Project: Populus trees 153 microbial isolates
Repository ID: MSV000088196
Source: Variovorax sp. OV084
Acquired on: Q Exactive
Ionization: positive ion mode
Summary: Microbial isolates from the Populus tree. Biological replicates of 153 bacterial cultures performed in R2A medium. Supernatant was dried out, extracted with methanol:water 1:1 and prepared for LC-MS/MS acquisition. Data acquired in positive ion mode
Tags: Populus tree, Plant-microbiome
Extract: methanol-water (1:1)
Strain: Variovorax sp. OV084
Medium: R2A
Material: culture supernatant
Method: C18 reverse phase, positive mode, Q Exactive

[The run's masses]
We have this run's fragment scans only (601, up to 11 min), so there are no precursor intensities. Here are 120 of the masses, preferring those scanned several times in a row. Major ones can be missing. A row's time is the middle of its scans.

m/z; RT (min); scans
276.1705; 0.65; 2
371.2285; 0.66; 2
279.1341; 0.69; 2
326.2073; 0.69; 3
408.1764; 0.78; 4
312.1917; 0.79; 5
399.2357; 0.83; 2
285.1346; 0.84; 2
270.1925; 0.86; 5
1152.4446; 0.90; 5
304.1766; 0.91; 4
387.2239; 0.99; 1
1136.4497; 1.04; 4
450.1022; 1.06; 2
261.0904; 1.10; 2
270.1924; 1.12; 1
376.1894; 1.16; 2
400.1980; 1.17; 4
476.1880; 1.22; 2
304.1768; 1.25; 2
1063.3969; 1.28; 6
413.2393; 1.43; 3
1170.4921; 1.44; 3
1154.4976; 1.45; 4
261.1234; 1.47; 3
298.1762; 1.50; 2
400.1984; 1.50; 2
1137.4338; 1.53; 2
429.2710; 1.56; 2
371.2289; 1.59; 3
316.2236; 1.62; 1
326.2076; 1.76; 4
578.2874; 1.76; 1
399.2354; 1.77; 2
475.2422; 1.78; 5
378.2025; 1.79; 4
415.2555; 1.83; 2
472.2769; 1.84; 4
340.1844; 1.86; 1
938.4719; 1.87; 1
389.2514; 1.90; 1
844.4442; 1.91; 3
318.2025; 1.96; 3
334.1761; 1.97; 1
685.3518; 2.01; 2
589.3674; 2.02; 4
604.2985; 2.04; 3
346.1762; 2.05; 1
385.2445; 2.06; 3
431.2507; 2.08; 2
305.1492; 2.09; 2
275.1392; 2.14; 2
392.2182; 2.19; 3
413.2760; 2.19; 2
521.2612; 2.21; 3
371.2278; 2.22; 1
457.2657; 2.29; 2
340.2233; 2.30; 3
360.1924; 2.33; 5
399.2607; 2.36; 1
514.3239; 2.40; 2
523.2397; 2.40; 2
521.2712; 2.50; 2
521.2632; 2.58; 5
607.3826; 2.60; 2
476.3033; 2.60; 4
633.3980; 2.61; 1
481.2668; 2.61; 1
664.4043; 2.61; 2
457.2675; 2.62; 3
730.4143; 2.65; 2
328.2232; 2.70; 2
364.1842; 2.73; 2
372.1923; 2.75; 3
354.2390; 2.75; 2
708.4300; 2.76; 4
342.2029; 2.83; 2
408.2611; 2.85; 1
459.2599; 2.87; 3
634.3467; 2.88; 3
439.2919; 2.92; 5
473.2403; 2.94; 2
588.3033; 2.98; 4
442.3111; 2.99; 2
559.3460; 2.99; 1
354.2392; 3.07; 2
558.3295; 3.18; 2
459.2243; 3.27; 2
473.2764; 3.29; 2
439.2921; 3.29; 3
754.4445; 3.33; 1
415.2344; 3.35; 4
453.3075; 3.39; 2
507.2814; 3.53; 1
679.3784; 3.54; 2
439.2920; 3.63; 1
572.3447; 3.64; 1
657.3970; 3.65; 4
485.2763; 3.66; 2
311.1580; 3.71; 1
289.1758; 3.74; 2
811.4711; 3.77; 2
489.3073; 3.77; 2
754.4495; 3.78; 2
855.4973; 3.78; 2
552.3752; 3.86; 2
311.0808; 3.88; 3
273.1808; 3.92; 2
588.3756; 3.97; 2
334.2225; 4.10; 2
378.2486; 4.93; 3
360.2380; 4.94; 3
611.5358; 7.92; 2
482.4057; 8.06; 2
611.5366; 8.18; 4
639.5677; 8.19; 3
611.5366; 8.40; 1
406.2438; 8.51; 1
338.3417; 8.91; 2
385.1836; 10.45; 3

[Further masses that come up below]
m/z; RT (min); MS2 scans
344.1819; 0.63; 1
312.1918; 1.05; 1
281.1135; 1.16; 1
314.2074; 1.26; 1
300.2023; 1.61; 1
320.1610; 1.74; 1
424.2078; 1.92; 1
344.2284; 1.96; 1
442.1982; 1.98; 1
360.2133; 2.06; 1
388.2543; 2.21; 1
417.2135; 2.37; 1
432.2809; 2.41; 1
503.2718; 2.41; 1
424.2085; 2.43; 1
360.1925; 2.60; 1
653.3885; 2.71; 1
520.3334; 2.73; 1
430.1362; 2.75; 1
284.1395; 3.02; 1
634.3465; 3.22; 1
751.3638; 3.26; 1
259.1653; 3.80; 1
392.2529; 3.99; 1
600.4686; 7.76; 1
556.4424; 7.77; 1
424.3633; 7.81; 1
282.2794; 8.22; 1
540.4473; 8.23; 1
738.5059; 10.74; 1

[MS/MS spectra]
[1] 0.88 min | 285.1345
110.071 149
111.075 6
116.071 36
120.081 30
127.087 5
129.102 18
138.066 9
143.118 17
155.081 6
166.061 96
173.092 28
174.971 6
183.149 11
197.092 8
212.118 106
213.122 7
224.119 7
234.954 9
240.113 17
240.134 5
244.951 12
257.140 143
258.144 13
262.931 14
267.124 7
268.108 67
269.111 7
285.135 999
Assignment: [M+H]+ of C15H16N4O2; a weak lead is CYCLO(-HIS-PHE), O=C1NC(Cc2cnc[nH]2)C(=O)NC1Cc1ccccc1 or something close to it. Likely class: Carboxylic acids and derivatives.
Peak assignments: 285.135 C15H17N4O2+ precursor | 268.108 C15H14N3O2+ (loss of NH3) | 267.124 C15H15N4O+ (loss of H2O) | 257.140 C14H17N4O+ (loss of CO) | 240.113 C14H14N3O+ (loss of CH3NO) | 224.119 C14H14N3+ (loss of CH3NO2) | 212.118 C13H14N3+ (loss of C2H3NO2) | 166.061 C7H8N3O2+ (loss of C8H9N) | 155.081 C7H11N2O2+ (loss of C8H6N2) | 138.066 C6H8N3O+ (loss of C9H9NO) | 120.081 C8H10N+ (loss of C7H7N3O2) | 116.071 C5H10NO2+ (loss of C10H7N3) | 110.071 C5H8N3+ (loss of C10H9NO2)

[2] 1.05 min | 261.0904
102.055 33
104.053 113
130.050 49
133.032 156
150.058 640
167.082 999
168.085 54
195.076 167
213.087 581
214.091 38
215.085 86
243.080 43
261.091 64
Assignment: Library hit: PyroGlu-Met; C10H16N2O4S; [M+H]+; CSCCC(NC(=O)C1CCC(=O)N1)C(=O)O. (Organic acids and derivatives > Carboxylic acids and derivatives).
Peak assignments: 261.091 C10H17N2O4S+ precursor | 243.080 C10H15N2O3S+ (loss of H2O) | 215.085 C9H15N2O2S+ (loss of CH2O2) | 213.087 C9H13N2O4+ (loss of CH4S) | 195.076 C9H11N2O3+ | 167.082 C8H11N2O2+ (loss of C2H6O2S) | 150.058 C5H12NO2S+ from *NC(CCSC)C(=O)O | 133.032 C5H9O2S+ from *C(CCSC)C(=O)O | 130.050 C5H8NO3+ (loss of C5H9NOS) | 104.053 C4H10NS+ (loss of C6H7NO4) | 102.055 C4H8NO2+ (loss of C6H9NO2S)

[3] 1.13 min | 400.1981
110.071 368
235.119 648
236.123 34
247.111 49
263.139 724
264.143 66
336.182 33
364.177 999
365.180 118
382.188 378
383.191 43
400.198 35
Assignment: [M+H]+ of C20H25N5O4; a weak lead is NC(Cc1cnc[nH]1)C(=O)N1CCCC1C(=O)NC(Cc1ccccc1)C(=O)O or something close to it. Likely class: Polypeptides.
Peak assignments: 400.198 C20H26N5O4+ precursor | 382.188 C20H24N5O3+ (loss of H2O) | 364.177 C20H22N5O2+ (loss of 2 H2O) | 263.139 C14H19N2O3+ (loss of C6H7N3O) | 235.119 C11H15N4O2+ (loss of C9H11NO2) | 110.071 C5H8N3+

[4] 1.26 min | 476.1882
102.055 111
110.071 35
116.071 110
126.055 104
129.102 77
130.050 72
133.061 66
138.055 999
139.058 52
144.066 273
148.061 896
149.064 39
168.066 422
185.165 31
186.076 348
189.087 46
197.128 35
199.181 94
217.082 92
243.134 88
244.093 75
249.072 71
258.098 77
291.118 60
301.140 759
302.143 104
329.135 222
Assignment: C19H29N3O11, [M+H]+: (anNAM)-Ae or an isomer (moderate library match). CC(=O)NC1C2OCC(O2)C(O)C1OC(C)C(=O)NC(C)C(=O)NC(CCC(=O)O)C(=O)O. (Organic acids and derivatives > Carboxylic acids and derivatives).
Peak assignments: 329.135 C14H21N2O7+ (loss of C5H9NO4) | 301.140 C13H21N2O6+ (loss of C6H9NO5) | 258.098 C11H16NO6+ | 186.076 C8H12NO4+ | 168.066 C8H10NO3+ | 148.061 C5H10NO4+ | 144.066 C6H10NO3+ | 138.055 C7H8NO2+ | 130.050 C5H8NO3+ | 126.055 C6H8NO2+ | 116.071 C5H10NO2+ | 102.055 C4H8NO2+

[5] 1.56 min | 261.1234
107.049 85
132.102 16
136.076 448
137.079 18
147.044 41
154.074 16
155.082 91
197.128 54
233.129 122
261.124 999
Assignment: [M+H]+ of C14H16N2O3. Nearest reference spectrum cyclo(tyrosyl-prolyl), C1(Cc2ccc(O)cc2)N=C(O)C2CCCN2C1=O; the fit is partial, so an isomer is as likely. Compound class: Organic acids and derivatives > Carboxylic acids and derivatives.
Peak assignments: 261.124 C14H17N2O3+ precursor | 233.129 C13H17N2O2+ (loss of CO) | 155.082 C7H11N2O2+ (loss of C7H6O) | 147.044 C9H7O2+ (loss of C5H10N2O) | 136.076 C8H10NO+ (loss of C6H7NO2) | 107.049 C7H7O+ (loss of C7H10N2O2)

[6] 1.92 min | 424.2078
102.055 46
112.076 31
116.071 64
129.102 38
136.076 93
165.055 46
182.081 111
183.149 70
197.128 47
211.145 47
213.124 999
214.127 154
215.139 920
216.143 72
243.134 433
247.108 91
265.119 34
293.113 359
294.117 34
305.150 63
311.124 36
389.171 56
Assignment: [M+H]+ of C20H29N3O7; a weak lead is Ile-Tyr-Glu, CCC(C)C(N)C(=O)NC(Cc1ccc(O)cc1)C(=O)NC(CCC(=O)O)C(=O)O or something close to it.
Peak assignments: 389.171 C20H25N2O6+ (loss of H2O + NH3) | 305.150 C16H21N2O4+ (loss of C4H9NO3) | 293.113 C14H17N2O5+ (loss of C6H13NO2) | 247.108 C13H15N2O3+ (loss of C7H15NO4) | 243.134 C11H19N2O4+ (loss of C9H11NO3) | 215.139 C10H19N2O3+ | 213.124 C10H17N2O3+ | 211.145 C11H19N2O2+ | 197.128 C10H17N2O2+ | 183.149 C10H19N2O+ | 182.081 C9H12NO3+ | 165.055 C9H9O3+ | 136.076 C8H10NO+ | 116.071 C5H10NO2+ | 102.055 C4H8NO2+

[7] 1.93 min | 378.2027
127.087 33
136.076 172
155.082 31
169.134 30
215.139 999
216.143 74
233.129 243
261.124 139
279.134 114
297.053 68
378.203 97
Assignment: [M+H]+ of C19H27N3O5; probably Tyr-Pro-Val, CC(C)C(NC(=O)C1CCCN1C(=O)C(N)Cc1ccc(O)cc1)C(=O)O or a near isomer. Likely class: Carboxylic acids and derivatives.
Peak assignments: 378.203 C19H28N3O5+ precursor | 279.134 C14H19N2O4+ (loss of C5H9NO) | 261.124 C14H17N2O3+ (loss of C5H11NO2) | 233.129 C13H17N2O2+ (loss of C6H11NO3) | 215.139 C10H19N2O3+ (loss of C9H9NO2) | 136.076 C8H10NO+

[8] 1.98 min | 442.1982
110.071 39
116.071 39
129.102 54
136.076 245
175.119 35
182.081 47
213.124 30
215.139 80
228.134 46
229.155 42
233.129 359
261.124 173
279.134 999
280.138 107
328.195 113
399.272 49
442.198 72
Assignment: [M+H]+ of C23H27N3O6; a weak lead is Pro-Tyr-Tyr, O=C(O)C(Cc1ccc(O)cc1)NC(=O)C(Cc1ccc(O)cc1)NC(=O)C1CCCN1 or something close to it. Likely class: Polypeptides.
Peak assignments: 442.198 C23H28N3O6+ precursor | 279.134 C14H19N2O4+ (loss of C9H9NO2) | 261.124 C14H17N2O3+ (loss of C9H11NO3) | 233.129 C13H17N2O2+ | 229.155 C11H21N2O3+ | 228.134 C10H18N3O3+ | 215.139 C10H19N2O3+ | 182.081 C9H12NO3+ | 136.076 C8H10NO+
Possible structures for C23H27N3O6 [M+H]+ (probability): 0.38 Pro-Tyr-Tyr, O=C(O)C(Cc1ccc(O)cc1)NC(=O)C(Cc1ccc(O)cc1)NC(=O)C1CCCN1 | 0.62 other

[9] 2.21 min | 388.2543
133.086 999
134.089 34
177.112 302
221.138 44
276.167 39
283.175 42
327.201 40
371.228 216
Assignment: Best structure, with high confidence: Octaethylene glycol, OCCOCCOCCOCCOCCOCCOCCOCCO (C16H34O9, [M+NH4]+). Likely class: Organooxygen compounds.
Peak assignments: 371.228 C16H35O9+ (loss of NH3) | 327.201 C14H31O8+ from *OCCOCCOCCOCCOCCOCCOCCO | 283.175 C12H27O7+ from *OCCOCCOCCOCCOCCOCCO | 177.112 C8H17O4+ from *CCOCCOCCOCCO | 133.086 C6H13O3+ from *CCOCCOCCO
Possible structures for C16H34O9 [M+NH4]+ (probability): 0.92 Octaethylene glycol, OCCOCCOCCOCCOCCOCCOCCOCCO | 0.08 other

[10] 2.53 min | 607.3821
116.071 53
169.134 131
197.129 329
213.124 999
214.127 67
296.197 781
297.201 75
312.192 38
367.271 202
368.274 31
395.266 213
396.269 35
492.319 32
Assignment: [M+H]+ of C30H50N6O7; a weak lead is CC(C)C(NC(=O)C1CCCN1)C(=O)NC(C(=O)NC(C(=O)N1CCCC1C(=O)N1CCCC1C(=O)O)C(C)C)C(C)C or something close to it. Likely class: Polypeptides.
Peak assignments: 395.266 C20H35N4O4+ | 367.271 C19H35N4O3+ | 296.197 C15H26N3O3+ | 213.124 C10H17N2O3+ | 197.129 C10H17N2O2+ | 169.134 C9H17N2O+ | 116.071 C5H10NO2+

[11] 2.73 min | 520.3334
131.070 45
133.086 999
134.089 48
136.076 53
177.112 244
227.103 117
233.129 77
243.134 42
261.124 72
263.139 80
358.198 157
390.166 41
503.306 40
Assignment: [M+NH4]+ of C22H46O12; probably undecaethylene glycol, OCCOCCOCCOCCOCCOCCOCCOCCOCCOCCOCCO or a near isomer. Likely class: Organooxygen compounds.
Peak assignments: 503.306 C22H47O12+ (loss of NH3) | 177.112 C8H17O4+ | 133.086 C6H13O3+ | 131.070 C6H11O3+
Possible structures for C22H46O12 [M+NH4]+ (probability): 0.39 undecaethylene glycol, OCCOCCOCCOCCOCCOCCOCCOCCOCCOCCOCCO | 0.61 other

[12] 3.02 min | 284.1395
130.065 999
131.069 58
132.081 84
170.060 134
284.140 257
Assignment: Putatively cyclo(L-Trp-L-Pro) (C16H17N3O2, [M+H]+): O=C1NC(Cc2c[nH]c3ccccc23)C(=O)N2CCCC12. Class: Carboxylic acids and derivatives.
Peak assignments: 284.140 C16H18N3O2+ precursor | 170.060 C11H8NO+ (loss of C5H10N2O) | 132.081 C9H10N+ from *Cc1c[nH]c2ccccc12 | 130.065 C9H8N+ indolylmethyl (quinolinium)

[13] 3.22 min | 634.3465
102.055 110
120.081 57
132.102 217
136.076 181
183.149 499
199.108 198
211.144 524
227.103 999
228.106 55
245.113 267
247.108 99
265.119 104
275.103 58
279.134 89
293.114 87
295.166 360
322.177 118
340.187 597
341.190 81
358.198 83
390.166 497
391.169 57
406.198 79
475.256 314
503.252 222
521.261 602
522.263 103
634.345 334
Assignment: [M+H]+ of C31H47N5O9; a weak lead is CCC(C)C(NC(=O)C(Cc1ccc(O)cc1)NC(=O)C(CC(C)C)NC(=O)C1CCCN1C(=O)C(N)CCC(=O)O)C(=O)O or something close to it. Likely class: Polypeptides.
Peak assignments: 634.345 C31H48N5O9+ precursor | 521.261 C25H37N4O8+ (loss of C6H11NO) | 475.256 C24H35N4O6+ (loss of C7H13NO3) | 406.198 C20H28N3O6+ | 390.166 C19H24N3O6+ | 358.198 C16H28N3O6+ | 340.187 C16H26N3O5+ | 322.177 C16H24N3O4+ | 295.166 C15H23N2O4+ | 293.114 C14H17N2O5+ | 279.134 C14H19N2O4+ | 275.103 C14H15N2O4+ | 265.119 C13H17N2O4+ | 247.108 C13H15N2O3+ | 245.113 C10H17N2O5+ | 227.103 C10H15N2O4+ | 211.144 C11H19N2O2+ | 199.108 C9H15N2O3+ | 183.149 C10H19N2O+ | 136.076 C8H10NO+ | 132.102 C6H14NO2+ | 120.081 C8H10N+ | 102.055 C4H8NO2+

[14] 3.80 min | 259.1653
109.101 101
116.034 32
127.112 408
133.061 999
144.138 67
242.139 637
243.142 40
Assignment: [M+H]+ of C12H22N2O4; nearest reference CCCCCCCC(=O)NC(CC(N)=O)C(=O)O, or a close isomer.
Peak assignments: 242.139 C12H20NO4+ (loss of NH3) | 144.138 C8H18NO+ (loss of C4H5NO3) | 133.061 C4H9N2O3+ (loss of C8H14O) | 127.112 C8H15O+ (loss of C4H8N2O3) | 116.034 C4H6NO3+ (loss of C8H17NO) | 109.101 C8H13+ (loss of C4H10N2O4)

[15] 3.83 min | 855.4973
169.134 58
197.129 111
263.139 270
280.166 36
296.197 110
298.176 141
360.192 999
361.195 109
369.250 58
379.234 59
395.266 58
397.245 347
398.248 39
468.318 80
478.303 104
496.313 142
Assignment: [M+H]+ of C43H66N8O10; a weak lead is CC(C)C(NC(=O)C(NC(=O)C1CCCN1C(=O)C(N)C(C)O)C(C)C)C(=O)NC(C(=O)N1CCCC1C(=O)N1CCCC1C(=O)NC(Cc1ccccc1)C(=O)O)C(C)C or something close to it. Likely class: Polypeptides.
Peak assignments: 298.176 C14H24N3O4+ | 296.197 C15H26N3O3+ | 263.139 C14H19N2O3+ | 197.129 C10H17N2O2+ | 169.134 C9H17N2O+

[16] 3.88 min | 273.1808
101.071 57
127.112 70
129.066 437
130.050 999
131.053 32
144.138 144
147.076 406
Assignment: Level 2: C13H24N2O4 | [M+H]+ | CCCCCCCC(=O)NC(CCC(N)=O)C(=O)O.
Peak assignments: 147.076 C5H11N2O3+ from *NC(CCC(N)=O)C(=O)O | 144.138 C8H18NO+ from *NC(=O)CCCCCCC | 130.050 C5H8NO3+ from *C(CCC(N)=O)C(=O)O | 129.066 C5H9N2O2+ (loss of C8H16O2) | 127.112 C8H15O+ from *C(=O)CCCCCCC | 101.071 C4H9N2O+ (loss of C9H16O3)

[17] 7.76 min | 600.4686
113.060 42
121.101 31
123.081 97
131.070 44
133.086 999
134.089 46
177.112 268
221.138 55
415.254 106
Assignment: [M+NH4]+ of C30H62O10; probably Polidocanol, CCCCCCCCCCCCOCCOCCOCCOCCOCCOCCOCCOCCOCCO or a near isomer. Likely class: Organooxygen compounds.
Peak assignments: 415.254 C18H39O10+ (loss of C12H27N) | 221.138 C10H21O5+ | 177.112 C8H17O4+ | 133.086 C6H13O3+ | 131.070 C6H11O3+ | 123.081 C8H11O+ | 113.060 C6H9O2+

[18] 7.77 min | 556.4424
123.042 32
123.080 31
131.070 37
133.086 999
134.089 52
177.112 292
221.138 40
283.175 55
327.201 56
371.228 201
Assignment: [M+NH4]+ of C28H58O9; a weak lead is Octaethylene glycol monododecyl ether, CCCCCCCCCCCCOCCOCCOCCOCCOCCOCCOCCOCCO or something close to it. Likely class: Organooxygen compounds.
Peak assignments: 371.228 C16H35O9+ (loss of C12H27N) | 327.201 C14H31O8+ | 283.175 C12H27O7+ | 221.138 C10H21O5+ | 177.112 C8H17O4+ | 133.086 C6H13O3+

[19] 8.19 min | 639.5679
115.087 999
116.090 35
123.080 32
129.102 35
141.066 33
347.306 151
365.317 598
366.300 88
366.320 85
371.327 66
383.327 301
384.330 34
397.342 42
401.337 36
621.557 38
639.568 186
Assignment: [M+H]+ of C38H74N2O5; a weak lead is CCCCCCCCCCCCCC(=O)OC(CCCCCCCCCC)CCCCCCCC(=O)NC(CCCN)C(=O)O or something close to it. Likely class: Carboxylic acids and derivatives.
Peak assignments: 639.568 C38H75N2O5+ precursor | 397.342 C23H45N2O3+ | 383.327 C22H43N2O3+ | 371.327 C21H43N2O3+ | 366.300 C22H40NO3+ | 365.317 C22H41N2O2+ | 347.306 C22H39N2O+ | 115.087 C5H11N2O+

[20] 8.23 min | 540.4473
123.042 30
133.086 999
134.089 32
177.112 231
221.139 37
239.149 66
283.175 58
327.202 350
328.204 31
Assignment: [M+NH4]+ of C28H58O8; a weak lead is CCCCCCCCCCCCCCOCCOCCOCCOCCOCCOCCOCCO or something close to it. Likely class: Organooxygen compounds.
Peak assignments: 327.202 C14H31O8+ | 283.175 C12H27O7+ | 239.149 C10H23O6+

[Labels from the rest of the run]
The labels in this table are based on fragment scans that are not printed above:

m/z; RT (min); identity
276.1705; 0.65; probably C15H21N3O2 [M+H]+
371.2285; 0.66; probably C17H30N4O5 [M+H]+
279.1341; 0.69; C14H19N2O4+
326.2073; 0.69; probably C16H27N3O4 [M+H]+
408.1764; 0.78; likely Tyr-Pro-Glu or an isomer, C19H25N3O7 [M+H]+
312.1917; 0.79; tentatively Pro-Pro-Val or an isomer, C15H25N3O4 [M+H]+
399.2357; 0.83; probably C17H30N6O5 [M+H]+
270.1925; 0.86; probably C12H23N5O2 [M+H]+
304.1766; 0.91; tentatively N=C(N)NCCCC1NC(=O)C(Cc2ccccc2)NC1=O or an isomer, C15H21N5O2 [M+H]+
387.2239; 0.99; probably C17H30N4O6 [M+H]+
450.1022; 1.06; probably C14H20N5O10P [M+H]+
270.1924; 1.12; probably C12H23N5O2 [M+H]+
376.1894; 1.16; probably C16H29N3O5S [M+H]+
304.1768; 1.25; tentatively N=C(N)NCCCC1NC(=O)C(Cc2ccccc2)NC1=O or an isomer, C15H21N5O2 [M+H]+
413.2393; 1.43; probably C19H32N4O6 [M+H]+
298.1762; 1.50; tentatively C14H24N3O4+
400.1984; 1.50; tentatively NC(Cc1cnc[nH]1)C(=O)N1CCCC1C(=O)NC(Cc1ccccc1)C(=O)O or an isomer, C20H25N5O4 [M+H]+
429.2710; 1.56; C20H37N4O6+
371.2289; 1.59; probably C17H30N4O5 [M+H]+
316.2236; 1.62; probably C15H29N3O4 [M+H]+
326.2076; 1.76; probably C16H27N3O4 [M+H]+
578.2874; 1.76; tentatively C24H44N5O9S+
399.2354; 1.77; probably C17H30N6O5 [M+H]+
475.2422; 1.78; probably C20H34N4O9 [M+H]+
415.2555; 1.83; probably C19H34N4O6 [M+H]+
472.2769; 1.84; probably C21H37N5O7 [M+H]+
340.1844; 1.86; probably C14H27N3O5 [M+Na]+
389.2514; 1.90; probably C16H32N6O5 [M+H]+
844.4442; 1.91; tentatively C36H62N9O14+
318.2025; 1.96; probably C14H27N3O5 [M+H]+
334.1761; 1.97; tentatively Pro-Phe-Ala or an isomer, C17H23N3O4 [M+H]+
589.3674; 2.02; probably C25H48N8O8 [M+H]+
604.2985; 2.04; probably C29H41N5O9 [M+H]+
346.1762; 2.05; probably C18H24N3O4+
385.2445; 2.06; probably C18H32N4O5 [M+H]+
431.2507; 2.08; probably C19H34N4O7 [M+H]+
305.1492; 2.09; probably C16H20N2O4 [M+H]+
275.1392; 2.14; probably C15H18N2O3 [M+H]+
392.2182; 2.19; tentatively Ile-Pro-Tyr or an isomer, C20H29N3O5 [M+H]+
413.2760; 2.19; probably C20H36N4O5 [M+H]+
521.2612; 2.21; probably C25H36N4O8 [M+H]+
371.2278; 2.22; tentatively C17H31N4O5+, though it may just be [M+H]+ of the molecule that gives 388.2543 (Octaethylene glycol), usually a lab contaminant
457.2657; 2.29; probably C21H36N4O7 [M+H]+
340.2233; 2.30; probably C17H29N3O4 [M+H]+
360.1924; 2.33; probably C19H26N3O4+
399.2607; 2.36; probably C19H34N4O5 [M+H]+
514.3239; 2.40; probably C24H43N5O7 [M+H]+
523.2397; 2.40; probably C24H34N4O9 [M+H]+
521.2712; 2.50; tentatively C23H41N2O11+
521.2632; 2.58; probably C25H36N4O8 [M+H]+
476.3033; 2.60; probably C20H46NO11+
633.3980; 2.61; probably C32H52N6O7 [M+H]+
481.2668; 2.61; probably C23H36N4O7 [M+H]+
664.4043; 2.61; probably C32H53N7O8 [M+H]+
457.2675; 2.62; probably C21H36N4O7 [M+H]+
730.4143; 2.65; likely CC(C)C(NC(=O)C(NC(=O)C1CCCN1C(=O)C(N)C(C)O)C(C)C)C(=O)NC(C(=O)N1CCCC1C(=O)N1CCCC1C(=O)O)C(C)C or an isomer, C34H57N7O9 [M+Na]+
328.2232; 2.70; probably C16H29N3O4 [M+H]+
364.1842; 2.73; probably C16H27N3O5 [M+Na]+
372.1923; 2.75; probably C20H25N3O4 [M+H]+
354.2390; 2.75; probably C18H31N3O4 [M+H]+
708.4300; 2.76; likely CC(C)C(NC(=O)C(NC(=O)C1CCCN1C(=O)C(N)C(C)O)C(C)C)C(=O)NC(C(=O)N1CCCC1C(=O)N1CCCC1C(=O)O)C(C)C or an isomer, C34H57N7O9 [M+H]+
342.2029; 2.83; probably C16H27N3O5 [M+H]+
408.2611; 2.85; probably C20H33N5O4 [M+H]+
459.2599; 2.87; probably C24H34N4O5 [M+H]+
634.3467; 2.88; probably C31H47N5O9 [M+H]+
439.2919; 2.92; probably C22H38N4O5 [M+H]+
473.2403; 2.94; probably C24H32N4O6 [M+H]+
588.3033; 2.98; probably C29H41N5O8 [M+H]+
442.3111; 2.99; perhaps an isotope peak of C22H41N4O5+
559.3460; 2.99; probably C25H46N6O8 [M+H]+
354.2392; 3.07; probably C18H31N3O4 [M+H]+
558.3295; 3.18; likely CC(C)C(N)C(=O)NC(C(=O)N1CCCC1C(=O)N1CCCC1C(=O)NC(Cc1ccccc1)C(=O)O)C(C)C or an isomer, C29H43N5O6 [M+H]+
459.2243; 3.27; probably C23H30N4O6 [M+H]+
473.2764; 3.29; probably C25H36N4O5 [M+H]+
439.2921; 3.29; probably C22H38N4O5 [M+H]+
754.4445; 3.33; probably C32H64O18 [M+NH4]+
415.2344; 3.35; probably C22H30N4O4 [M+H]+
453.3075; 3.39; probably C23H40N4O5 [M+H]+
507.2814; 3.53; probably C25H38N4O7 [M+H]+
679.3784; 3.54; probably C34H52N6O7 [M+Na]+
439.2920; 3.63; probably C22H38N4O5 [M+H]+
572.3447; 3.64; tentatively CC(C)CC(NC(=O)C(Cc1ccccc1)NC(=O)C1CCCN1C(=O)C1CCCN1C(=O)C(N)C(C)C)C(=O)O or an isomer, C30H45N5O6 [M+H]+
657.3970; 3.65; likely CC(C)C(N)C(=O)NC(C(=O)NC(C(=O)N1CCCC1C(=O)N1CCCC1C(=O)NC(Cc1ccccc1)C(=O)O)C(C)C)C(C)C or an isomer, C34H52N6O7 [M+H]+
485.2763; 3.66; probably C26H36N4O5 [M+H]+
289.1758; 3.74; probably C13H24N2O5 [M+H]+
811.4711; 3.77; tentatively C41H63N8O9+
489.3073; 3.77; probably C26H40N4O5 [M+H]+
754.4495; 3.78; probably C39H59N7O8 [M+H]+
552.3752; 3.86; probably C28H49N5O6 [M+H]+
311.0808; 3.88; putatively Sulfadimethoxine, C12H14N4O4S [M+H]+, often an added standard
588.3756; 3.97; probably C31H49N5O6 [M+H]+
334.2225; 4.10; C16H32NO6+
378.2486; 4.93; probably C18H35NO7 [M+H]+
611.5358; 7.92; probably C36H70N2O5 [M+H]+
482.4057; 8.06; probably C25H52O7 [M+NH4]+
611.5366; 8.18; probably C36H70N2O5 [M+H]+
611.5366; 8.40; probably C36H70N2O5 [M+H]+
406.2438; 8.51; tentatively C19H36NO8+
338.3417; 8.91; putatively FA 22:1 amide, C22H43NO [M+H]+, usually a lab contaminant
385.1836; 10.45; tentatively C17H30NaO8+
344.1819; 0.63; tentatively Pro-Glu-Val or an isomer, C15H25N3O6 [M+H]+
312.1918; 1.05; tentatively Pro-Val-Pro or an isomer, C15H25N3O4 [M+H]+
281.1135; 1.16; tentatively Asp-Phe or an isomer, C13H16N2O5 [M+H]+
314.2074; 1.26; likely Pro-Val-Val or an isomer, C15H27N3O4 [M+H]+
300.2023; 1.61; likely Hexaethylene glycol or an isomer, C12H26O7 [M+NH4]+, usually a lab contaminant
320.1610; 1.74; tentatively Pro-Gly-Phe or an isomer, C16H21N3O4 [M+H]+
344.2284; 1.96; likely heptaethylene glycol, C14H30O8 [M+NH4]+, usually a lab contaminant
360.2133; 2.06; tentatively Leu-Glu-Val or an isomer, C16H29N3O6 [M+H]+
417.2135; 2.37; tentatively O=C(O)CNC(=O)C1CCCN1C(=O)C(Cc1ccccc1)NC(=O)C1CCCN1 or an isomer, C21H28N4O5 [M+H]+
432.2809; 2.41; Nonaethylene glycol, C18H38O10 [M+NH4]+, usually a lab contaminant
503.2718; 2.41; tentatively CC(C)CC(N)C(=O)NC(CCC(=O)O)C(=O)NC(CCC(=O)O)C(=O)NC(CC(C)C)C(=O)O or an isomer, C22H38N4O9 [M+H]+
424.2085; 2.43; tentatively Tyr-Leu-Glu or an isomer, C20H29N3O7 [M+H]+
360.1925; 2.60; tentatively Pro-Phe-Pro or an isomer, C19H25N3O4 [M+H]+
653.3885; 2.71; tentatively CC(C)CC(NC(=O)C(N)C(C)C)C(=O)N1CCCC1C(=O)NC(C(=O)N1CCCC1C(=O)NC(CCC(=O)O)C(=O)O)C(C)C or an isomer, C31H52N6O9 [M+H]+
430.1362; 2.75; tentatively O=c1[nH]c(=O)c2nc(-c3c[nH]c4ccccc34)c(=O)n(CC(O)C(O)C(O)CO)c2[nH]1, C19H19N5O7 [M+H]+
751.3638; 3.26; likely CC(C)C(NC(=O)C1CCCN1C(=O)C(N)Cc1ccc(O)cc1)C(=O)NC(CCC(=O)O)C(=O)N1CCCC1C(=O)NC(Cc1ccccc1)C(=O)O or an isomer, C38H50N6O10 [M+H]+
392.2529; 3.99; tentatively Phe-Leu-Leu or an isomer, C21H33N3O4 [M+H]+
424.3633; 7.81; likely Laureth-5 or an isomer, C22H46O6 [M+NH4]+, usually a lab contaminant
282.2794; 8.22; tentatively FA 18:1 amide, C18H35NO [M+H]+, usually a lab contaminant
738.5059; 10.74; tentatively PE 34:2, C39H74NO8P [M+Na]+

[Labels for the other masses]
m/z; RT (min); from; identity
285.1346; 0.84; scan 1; tentatively CYCLO(-HIS-PHE) or an isomer, C15H16N4O2 [M+H]+
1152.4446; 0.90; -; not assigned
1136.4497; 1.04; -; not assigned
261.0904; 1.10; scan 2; putatively PyroGlu-Met, C10H16N2O4S [M+H]+
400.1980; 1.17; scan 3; tentatively NC(Cc1cnc[nH]1)C(=O)N1CCCC1C(=O)NC(Cc1ccccc1)C(=O)O or an isomer, C20H25N5O4 [M+H]+
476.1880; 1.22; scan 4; tentatively (anNAM)-Ae or an isomer, C19H29N3O11 [M+H]+
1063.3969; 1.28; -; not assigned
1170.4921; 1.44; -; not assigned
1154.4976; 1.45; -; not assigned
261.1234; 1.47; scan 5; tentatively cyclo(tyrosyl-prolyl) or an isomer, C14H16N2O3 [M+H]+
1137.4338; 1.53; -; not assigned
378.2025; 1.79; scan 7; likely Tyr-Pro-Val or an isomer, C19H27N3O5 [M+H]+
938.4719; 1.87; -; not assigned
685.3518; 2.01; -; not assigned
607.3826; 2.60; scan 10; tentatively CC(C)C(NC(=O)C1CCCN1)C(=O)NC(C(=O)NC(C(=O)N1CCCC1C(=O)N1CCCC1C(=O)O)C(C)C)C(C)C or an isomer, C30H50N6O7 [M+H]+
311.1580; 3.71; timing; probably [M+Na]+ of the molecule that gives 289.1758 (C13H24N2O5)
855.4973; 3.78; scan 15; tentatively CC(C)C(NC(=O)C(NC(=O)C1CCCN1C(=O)C(N)C(C)O)C(C)C)C(=O)NC(C(=O)N1CCCC1C(=O)N1CCCC1C(=O)NC(Cc1ccccc1)C(=O)O)C(C)C or an isomer, C43H66N8O10 [M+H]+
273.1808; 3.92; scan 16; putatively CCCCCCCC(=O)NC(CCC(N)=O)C(=O)O, C13H24N2O4 [M+H]+
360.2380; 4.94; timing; probably [M+H-H2O]+ of the molecule that gives 378.2486 (C18H35NO7)
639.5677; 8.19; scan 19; tentatively CCCCCCCCCCCCCC(=O)OC(CCCCCCCCCC)CCCCCCCC(=O)NC(CCCN)C(=O)O or an isomer, C38H74N2O5 [M+H]+
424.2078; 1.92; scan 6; tentatively Ile-Tyr-Glu or an isomer, C20H29N3O7 [M+H]+
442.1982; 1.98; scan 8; tentatively Pro-Tyr-Tyr or an isomer, C23H27N3O6 [M+H]+
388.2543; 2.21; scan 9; Octaethylene glycol, C16H34O9 [M+NH4]+, usually a lab contaminant
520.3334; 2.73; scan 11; likely undecaethylene glycol or an isomer, C22H46O12 [M+NH4]+, usually a lab contaminant
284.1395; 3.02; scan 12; putatively cyclo(L-Trp-L-Pro), C16H17N3O2 [M+H]+
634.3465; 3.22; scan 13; tentatively CCC(C)C(NC(=O)C(Cc1ccc(O)cc1)NC(=O)C(CC(C)C)NC(=O)C1CCCN1C(=O)C(N)CCC(=O)O)C(=O)O or an isomer, C31H47N5O9 [M+H]+
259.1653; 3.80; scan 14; tentatively CCCCCCCC(=O)NC(CC(N)=O)C(=O)O or an isomer, C12H22N2O4 [M+H]+
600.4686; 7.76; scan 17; likely Polidocanol or an isomer, C30H62O10 [M+NH4]+, usually a lab contaminant
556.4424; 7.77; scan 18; tentatively Octaethylene glycol monododecyl ether or an isomer, C28H58O9 [M+NH4]+, usually a lab contaminant
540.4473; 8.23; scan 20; tentatively CCCCCCCCCCCCCCOCCOCCOCCOCCOCCOCCOCCO or an isomer, C28H58O8 [M+NH4]+, usually a lab contaminant

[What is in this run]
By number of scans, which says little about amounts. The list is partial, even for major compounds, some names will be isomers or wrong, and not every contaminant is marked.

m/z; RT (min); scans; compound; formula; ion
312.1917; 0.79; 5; tentatively Pro-Pro-Val or an isomer; C15H25N3O4; [M+H]+
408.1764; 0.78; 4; likely Tyr-Pro-Glu or an isomer; C19H25N3O7; [M+H]+
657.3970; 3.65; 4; likely CC(C)C(N)C(=O)NC(C(=O)NC(C(=O)N1CCCC1C(=O)N1CCCC1C(=O)NC(Cc1ccccc1)C(=O)O)C(C)C)C(C)C or an isomer; C34H52N6O7; [M+H]+
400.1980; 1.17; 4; tentatively NC(Cc1cnc[nH]1)C(=O)N1CCCC1C(=O)NC(Cc1ccccc1)C(=O)O or an isomer; C20H25N5O4; [M+H]+
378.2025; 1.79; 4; likely Tyr-Pro-Val or an isomer; C19H27N3O5; [M+H]+
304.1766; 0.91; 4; tentatively N=C(N)NCCCC1NC(=O)C(Cc2ccccc2)NC1=O or an isomer; C15H21N5O2; [M+H]+
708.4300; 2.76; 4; likely CC(C)C(NC(=O)C(NC(=O)C1CCCN1C(=O)C(N)C(C)O)C(C)C)C(=O)NC(C(=O)N1CCCC1C(=O)N1CCCC1C(=O)O)C(C)C or an isomer; C34H57N7O9; [M+H]+
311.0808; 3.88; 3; putatively Sulfadimethoxine, often an added standard; C12H14N4O4S; [M+H]+
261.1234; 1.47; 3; tentatively cyclo(tyrosyl-prolyl) or an isomer; C14H16N2O3; [M+H]+
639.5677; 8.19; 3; tentatively CCCCCCCCCCCCCC(=O)OC(CCCCCCCCCC)CCCCCCCC(=O)NC(CCCN)C(=O)O or an isomer; C38H74N2O5; [M+H]+
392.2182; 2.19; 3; tentatively Ile-Pro-Tyr or an isomer; C20H29N3O5; [M+H]+
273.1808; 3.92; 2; putatively CCCCCCCC(=O)NC(CCC(N)=O)C(=O)O; C13H24N2O4; [M+H]+
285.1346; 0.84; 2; tentatively CYCLO(-HIS-PHE) or an isomer; C15H16N4O2; [M+H]+
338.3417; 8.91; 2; putatively FA 22:1 amide, usually a lab contaminant; C22H43NO; [M+H]+
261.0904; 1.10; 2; putatively PyroGlu-Met; C10H16N2O4S; [M+H]+
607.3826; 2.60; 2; tentatively CC(C)C(NC(=O)C1CCCN1)C(=O)NC(C(=O)NC(C(=O)N1CCCC1C(=O)N1CCCC1C(=O)O)C(C)C)C(C)C or an isomer; C30H50N6O7; [M+H]+
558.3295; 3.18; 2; likely CC(C)C(N)C(=O)NC(C(=O)N1CCCC1C(=O)N1CCCC1C(=O)NC(Cc1ccccc1)C(=O)O)C(C)C or an isomer; C29H43N5O6; [M+H]+
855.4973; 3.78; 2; tentatively CC(C)C(NC(=O)C(NC(=O)C1CCCN1C(=O)C(N)C(C)O)C(C)C)C(=O)NC(C(=O)N1CCCC1C(=O)N1CCCC1C(=O)NC(Cc1ccccc1)C(=O)O)C(C)C or an isomer; C43H66N8O10; [M+H]+
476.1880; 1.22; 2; tentatively (anNAM)-Ae or an isomer; C19H29N3O11; [M+H]+
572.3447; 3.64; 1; tentatively CC(C)CC(NC(=O)C(Cc1ccccc1)NC(=O)C1CCCN1C(=O)C1CCCN1C(=O)C(N)C(C)C)C(=O)O or an isomer; C30H45N5O6; [M+H]+
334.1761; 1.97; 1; tentatively Pro-Phe-Ala or an isomer; C17H23N3O4; [M+H]+
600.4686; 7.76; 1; likely Polidocanol or an isomer, usually a lab contaminant; C30H62O10; [M+NH4]+
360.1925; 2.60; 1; tentatively Pro-Phe-Pro or an isomer; C19H25N3O4; [M+H]+
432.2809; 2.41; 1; Nonaethylene glycol, usually a lab contaminant; C18H38O10; [M+NH4]+
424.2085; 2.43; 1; tentatively Tyr-Leu-Glu or an isomer; C20H29N3O7; [M+H]+
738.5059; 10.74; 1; tentatively PE 34:2; C39H74NO8P; [M+Na]+
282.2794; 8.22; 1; tentatively FA 18:1 amide, usually a lab contaminant; C18H35NO; [M+H]+
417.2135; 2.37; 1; tentatively O=C(O)CNC(=O)C1CCCN1C(=O)C(Cc1ccccc1)NC(=O)C1CCCN1 or an isomer; C21H28N4O5; [M+H]+
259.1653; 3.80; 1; tentatively CCCCCCCC(=O)NC(CC(N)=O)C(=O)O or an isomer; C12H22N2O4; [M+H]+
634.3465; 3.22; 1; tentatively CCC(C)C(NC(=O)C(Cc1ccc(O)cc1)NC(=O)C(CC(C)C)NC(=O)C1CCCN1C(=O)C(N)CCC(=O)O)C(=O)O or an isomer; C31H47N5O9; [M+H]+
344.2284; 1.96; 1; likely heptaethylene glycol, usually a lab contaminant; C14H30O8; [M+NH4]+
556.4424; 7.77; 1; tentatively Octaethylene glycol monododecyl ether or an isomer, usually a lab contaminant; C28H58O9; [M+NH4]+
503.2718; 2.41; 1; tentatively CC(C)CC(N)C(=O)NC(CCC(=O)O)C(=O)NC(CCC(=O)O)C(=O)NC(CC(C)C)C(=O)O or an isomer; C22H38N4O9; [M+H]+
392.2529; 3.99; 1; tentatively Phe-Leu-Leu or an isomer; C21H33N3O4; [M+H]+
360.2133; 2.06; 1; tentatively Leu-Glu-Val or an isomer; C16H29N3O6; [M+H]+
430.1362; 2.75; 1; tentatively O=c1[nH]c(=O)c2nc(-c3c[nH]c4ccccc34)c(=O)n(CC(O)C(O)C(O)CO)c2[nH]1; C19H19N5O7; [M+H]+
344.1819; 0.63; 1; tentatively Pro-Glu-Val or an isomer; C15H25N3O6; [M+H]+
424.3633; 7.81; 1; likely Laureth-5 or an isomer, usually a lab contaminant; C22H46O6; [M+NH4]+
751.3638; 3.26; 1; likely CC(C)C(NC(=O)C1CCCN1C(=O)C(N)Cc1ccc(O)cc1)C(=O)NC(CCC(=O)O)C(=O)N1CCCC1C(=O)NC(Cc1ccccc1)C(=O)O or an isomer; C38H50N6O10; [M+H]+
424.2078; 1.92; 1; tentatively Ile-Tyr-Glu or an isomer; C20H29N3O7; [M+H]+
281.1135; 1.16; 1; tentatively Asp-Phe or an isomer; C13H16N2O5; [M+H]+
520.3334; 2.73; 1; likely undecaethylene glycol or an isomer, usually a lab contaminant; C22H46O12; [M+NH4]+
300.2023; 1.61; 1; likely Hexaethylene glycol or an isomer, usually a lab contaminant; C12H26O7; [M+NH4]+
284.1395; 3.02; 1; putatively cyclo(L-Trp-L-Pro); C16H17N3O2; [M+H]+
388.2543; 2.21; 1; Octaethylene glycol, usually a lab contaminant; C16H34O9; [M+NH4]+
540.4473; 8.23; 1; tentatively CCCCCCCCCCCCCCOCCOCCOCCOCCOCCOCCOCCO or an isomer, usually a lab contaminant; C28H58O8; [M+NH4]+
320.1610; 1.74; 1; tentatively Pro-Gly-Phe or an isomer; C16H21N3O4; [M+H]+
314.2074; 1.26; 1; likely Pro-Val-Val or an isomer; C15H27N3O4; [M+H]+
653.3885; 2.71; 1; tentatively CC(C)CC(NC(=O)C(N)C(C)C)C(=O)N1CCCC1C(=O)NC(C(=O)N1CCCC1C(=O)NC(CCC(=O)O)C(=O)O)C(C)C or an isomer; C31H52N6O9; [M+H]+
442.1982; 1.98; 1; tentatively Pro-Tyr-Tyr or an isomer; C23H27N3O6; [M+H]+
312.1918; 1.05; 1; tentatively Pro-Val-Pro or an isomer; C15H25N3O4; [M+H]+